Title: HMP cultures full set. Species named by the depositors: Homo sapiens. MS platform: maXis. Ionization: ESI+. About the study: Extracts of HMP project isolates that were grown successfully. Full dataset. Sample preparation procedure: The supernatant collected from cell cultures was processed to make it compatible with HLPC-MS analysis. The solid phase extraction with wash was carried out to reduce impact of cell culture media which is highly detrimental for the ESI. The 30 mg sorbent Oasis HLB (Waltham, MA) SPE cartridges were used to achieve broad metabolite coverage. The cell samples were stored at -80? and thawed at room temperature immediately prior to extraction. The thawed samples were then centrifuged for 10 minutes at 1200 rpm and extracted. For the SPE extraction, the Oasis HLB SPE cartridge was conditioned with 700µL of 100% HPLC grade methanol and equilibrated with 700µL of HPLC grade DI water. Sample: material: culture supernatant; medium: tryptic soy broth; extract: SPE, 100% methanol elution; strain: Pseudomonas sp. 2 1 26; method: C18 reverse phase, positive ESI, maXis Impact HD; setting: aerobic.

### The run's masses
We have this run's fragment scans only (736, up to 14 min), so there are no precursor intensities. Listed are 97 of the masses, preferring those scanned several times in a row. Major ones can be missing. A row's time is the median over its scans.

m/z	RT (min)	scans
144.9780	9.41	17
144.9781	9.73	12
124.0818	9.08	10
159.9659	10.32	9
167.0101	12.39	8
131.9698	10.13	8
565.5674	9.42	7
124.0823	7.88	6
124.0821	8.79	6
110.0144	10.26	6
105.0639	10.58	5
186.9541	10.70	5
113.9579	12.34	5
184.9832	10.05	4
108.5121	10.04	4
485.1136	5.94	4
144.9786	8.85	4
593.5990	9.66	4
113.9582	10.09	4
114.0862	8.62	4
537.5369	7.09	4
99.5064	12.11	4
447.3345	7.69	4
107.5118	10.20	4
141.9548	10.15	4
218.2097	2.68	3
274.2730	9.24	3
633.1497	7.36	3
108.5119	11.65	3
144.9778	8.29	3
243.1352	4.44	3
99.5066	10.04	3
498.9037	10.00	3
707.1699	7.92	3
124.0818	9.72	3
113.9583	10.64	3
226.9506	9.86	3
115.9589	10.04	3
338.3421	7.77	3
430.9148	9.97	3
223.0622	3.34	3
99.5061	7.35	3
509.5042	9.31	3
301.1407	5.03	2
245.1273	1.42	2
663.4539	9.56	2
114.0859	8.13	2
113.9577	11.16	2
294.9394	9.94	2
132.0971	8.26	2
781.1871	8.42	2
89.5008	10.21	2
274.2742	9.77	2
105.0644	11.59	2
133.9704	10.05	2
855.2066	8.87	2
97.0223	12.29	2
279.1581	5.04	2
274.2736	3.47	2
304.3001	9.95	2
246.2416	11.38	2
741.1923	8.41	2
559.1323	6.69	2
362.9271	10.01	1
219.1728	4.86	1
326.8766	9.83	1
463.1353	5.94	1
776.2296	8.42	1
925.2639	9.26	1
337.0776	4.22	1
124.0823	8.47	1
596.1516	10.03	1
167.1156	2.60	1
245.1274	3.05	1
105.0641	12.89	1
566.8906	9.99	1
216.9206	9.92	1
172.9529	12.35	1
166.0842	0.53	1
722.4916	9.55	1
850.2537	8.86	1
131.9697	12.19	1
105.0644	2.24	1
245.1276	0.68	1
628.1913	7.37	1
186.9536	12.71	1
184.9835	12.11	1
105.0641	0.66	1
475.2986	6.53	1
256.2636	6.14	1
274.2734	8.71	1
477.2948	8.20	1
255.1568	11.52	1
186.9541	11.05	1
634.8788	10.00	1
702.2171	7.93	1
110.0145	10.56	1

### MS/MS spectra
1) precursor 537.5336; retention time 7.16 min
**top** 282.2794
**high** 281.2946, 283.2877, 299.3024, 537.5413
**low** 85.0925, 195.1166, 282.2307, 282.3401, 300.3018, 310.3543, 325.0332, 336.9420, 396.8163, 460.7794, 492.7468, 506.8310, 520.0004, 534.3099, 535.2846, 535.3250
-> C34H69N2O2+; most likely C34H68N2O2 as [M+H]+. No structure assigned. A better scan would help confirm this. Estimated probability 0.75.
Candidates for C34H68N2O2 [M+H]+, with the chance of each:
- N-[2-(hexadecanoylamino)ethyl]hexadecanamide, CCCCCCCCCCCCCCCC(=O)NCCNC(=O)CCCCCCCCCCCCCCC, p=0.21
- 2-hexyl-N-[2-(2-hexyldecanoylamino)ethyl]decanamide, CCCCCCCCC(CCCCCC)C(=O)NCCNC(=O)C(CCCCCC)CCCCCCCC, p=0.04
- none of these, p=0.75
Peak assignments:
- 282.2794 C18H36NO+
- 281.2946 C18H37N2+

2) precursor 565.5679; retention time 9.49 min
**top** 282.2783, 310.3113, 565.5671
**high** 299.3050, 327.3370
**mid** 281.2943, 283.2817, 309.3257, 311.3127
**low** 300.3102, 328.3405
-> [M+H]+ of C36H72N2O2; probably N-[2-(hexadecanoylamino)ethyl]octadecanamide, CCCCCCCCCCCCCCCCCC(=O)NCCNC(=O)CCCCCCCCCCCCCCC or a near isomer. Estimated probability 0.73. Class: Fatty Acyls.
Peak assignments:
- 565.5671 C36H73N2O2+ (precursor)
- 327.3370 C20H43N2O+
- 310.3113 C20H40NO+
- 309.3257 C20H41N2+
- 299.3050 C18H39N2O+
- 282.2783 C18H36NO+
- 281.2943 C18H37N2+

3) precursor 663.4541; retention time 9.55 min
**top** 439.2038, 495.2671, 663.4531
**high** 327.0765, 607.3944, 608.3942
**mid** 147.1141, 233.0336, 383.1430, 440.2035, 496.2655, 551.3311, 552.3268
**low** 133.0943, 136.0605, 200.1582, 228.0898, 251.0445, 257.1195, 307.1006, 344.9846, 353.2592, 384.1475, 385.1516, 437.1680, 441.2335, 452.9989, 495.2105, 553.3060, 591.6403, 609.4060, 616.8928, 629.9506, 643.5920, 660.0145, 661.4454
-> Likely Tris(2,4-di-tert-butylphenyl)phosphate, CC(C)(C)c1ccc(OP(=O)(Oc2ccc(C(C)(C)C)cc2C(C)(C)C)Oc2ccc(C(C)(C)C)cc2C(C)(C)C)c(C(C)(C)C)c1 (C42H63O4P, [M+H]+). Estimated probability 0.79. Class: Organic phosphoric acids and derivatives.
Candidates for C42H63O4P [M+H]+, with the chance of each:
- Tris(2,4-di-tert-butylphenyl)phosphate, CC(C)(C)c1ccc(OP(=O)(Oc2ccc(C(C)(C)C)cc2C(C)(C)C)Oc2ccc(C(C)(C)C)cc2C(C)(C)C)c(C(C)(C)C)c1, p=0.79
- none of these, p=0.21
Peak assignments:
- 663.4531 C42H64O4P+ (precursor)
- 609.4060 C38H58O4P+
- 608.3942 C38H57O4P+•
- 551.3311 C34H48O4P+
- 495.2671 C30H40O4P+
- 439.2038 C26H32O4P+
- 327.0765 C18H16O4P+
- 251.0445 C12H12O4P+

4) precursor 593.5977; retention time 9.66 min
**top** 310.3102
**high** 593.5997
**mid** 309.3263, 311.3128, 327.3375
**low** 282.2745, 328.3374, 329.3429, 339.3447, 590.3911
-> [M+H]+ of C38H76N2O2; probably CCCCCCCCCCCCCCCCCC(=O)NCCNC(=O)CCCCCCCCCCCCCCCCC or a near isomer. Estimated probability 0.73. Class: Fatty Acyls.
Peak assignments:
- 593.5997 C38H77N2O2+ (precursor)
- 327.3375 C20H43N2O+
- 310.3102 C20H40NO+
- 309.3263 C20H41N2+

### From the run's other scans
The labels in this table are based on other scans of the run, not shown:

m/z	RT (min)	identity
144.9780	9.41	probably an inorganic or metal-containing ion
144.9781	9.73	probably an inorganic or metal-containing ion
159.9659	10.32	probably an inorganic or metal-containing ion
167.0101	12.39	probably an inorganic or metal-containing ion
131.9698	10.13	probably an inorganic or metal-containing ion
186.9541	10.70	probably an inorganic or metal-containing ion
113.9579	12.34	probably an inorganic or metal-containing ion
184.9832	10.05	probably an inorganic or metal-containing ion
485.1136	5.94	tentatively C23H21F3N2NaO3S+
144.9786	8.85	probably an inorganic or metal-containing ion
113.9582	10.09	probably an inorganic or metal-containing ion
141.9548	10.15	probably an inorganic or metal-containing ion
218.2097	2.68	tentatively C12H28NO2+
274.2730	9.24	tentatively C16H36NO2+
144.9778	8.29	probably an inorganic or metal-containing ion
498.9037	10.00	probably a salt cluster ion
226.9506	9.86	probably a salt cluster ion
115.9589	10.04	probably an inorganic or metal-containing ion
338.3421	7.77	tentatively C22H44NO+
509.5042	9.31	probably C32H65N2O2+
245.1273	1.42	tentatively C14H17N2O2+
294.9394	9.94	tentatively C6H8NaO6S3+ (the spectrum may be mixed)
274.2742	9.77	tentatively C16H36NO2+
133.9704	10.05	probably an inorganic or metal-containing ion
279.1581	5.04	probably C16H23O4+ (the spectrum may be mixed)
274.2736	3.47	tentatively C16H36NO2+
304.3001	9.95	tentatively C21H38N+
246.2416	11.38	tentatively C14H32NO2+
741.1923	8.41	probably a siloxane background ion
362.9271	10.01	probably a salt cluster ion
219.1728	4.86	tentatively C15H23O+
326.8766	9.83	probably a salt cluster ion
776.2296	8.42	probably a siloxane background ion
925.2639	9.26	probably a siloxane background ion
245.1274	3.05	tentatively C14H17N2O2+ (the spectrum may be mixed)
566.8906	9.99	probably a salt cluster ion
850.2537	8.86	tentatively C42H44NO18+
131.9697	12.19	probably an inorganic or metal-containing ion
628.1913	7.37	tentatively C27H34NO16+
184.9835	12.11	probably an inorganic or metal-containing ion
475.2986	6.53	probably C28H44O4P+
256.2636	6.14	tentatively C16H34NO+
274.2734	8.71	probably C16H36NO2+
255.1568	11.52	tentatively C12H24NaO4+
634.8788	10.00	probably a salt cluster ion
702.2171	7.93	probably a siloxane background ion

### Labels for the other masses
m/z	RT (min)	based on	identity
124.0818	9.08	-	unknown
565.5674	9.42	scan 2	likely N-[2-(hexadecanoylamino)ethyl]octadecanamide or an isomer, C36H72N2O2 [M+H]+, usually a lab contaminant
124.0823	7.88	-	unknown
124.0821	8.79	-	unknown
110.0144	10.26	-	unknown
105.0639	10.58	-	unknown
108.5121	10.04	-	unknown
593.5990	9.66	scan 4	likely CCCCCCCCCCCCCCCCCC(=O)NCCNC(=O)CCCCCCCCCCCCCCCCC or an isomer, C38H76N2O2 [M+H]+, usually a lab contaminant
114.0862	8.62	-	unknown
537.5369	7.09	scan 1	probably C34H68N2O2 [M+H]+
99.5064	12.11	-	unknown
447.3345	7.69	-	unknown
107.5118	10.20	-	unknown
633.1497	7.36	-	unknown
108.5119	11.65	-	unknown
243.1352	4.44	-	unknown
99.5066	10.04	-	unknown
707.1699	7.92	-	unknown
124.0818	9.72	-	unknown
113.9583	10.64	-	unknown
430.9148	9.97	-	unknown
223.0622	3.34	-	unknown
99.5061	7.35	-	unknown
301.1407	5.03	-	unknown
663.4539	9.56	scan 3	likely Tris(2,4-di-tert-butylphenyl)phosphate, C42H63O4P [M+H]+, usually a lab contaminant
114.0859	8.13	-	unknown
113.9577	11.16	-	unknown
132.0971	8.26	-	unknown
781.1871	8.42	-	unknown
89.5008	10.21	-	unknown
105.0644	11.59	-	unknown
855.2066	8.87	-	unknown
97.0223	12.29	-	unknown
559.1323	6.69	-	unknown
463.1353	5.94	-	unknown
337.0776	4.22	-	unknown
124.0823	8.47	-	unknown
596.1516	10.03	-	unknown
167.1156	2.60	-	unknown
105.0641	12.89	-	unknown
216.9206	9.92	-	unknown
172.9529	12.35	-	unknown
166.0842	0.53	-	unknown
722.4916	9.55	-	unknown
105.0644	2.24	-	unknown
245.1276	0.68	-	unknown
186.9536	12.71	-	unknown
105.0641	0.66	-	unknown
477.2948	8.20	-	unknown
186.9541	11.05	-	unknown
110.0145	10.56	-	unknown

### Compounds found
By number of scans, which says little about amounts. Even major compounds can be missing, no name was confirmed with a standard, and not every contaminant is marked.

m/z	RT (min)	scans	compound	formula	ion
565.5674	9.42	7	likely N-[2-(hexadecanoylamino)ethyl]octadecanamide or an isomer, usually a lab contaminant	C36H72N2O2	[M+H]+
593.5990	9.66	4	likely CCCCCCCCCCCCCCCCCC(=O)NCCNC(=O)CCCCCCCCCCCCCCCCC or an isomer, usually a lab contaminant	C38H76N2O2	[M+H]+
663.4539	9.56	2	likely Tris(2,4-di-tert-butylphenyl)phosphate, usually a lab contaminant	C42H63O4P	[M+H]+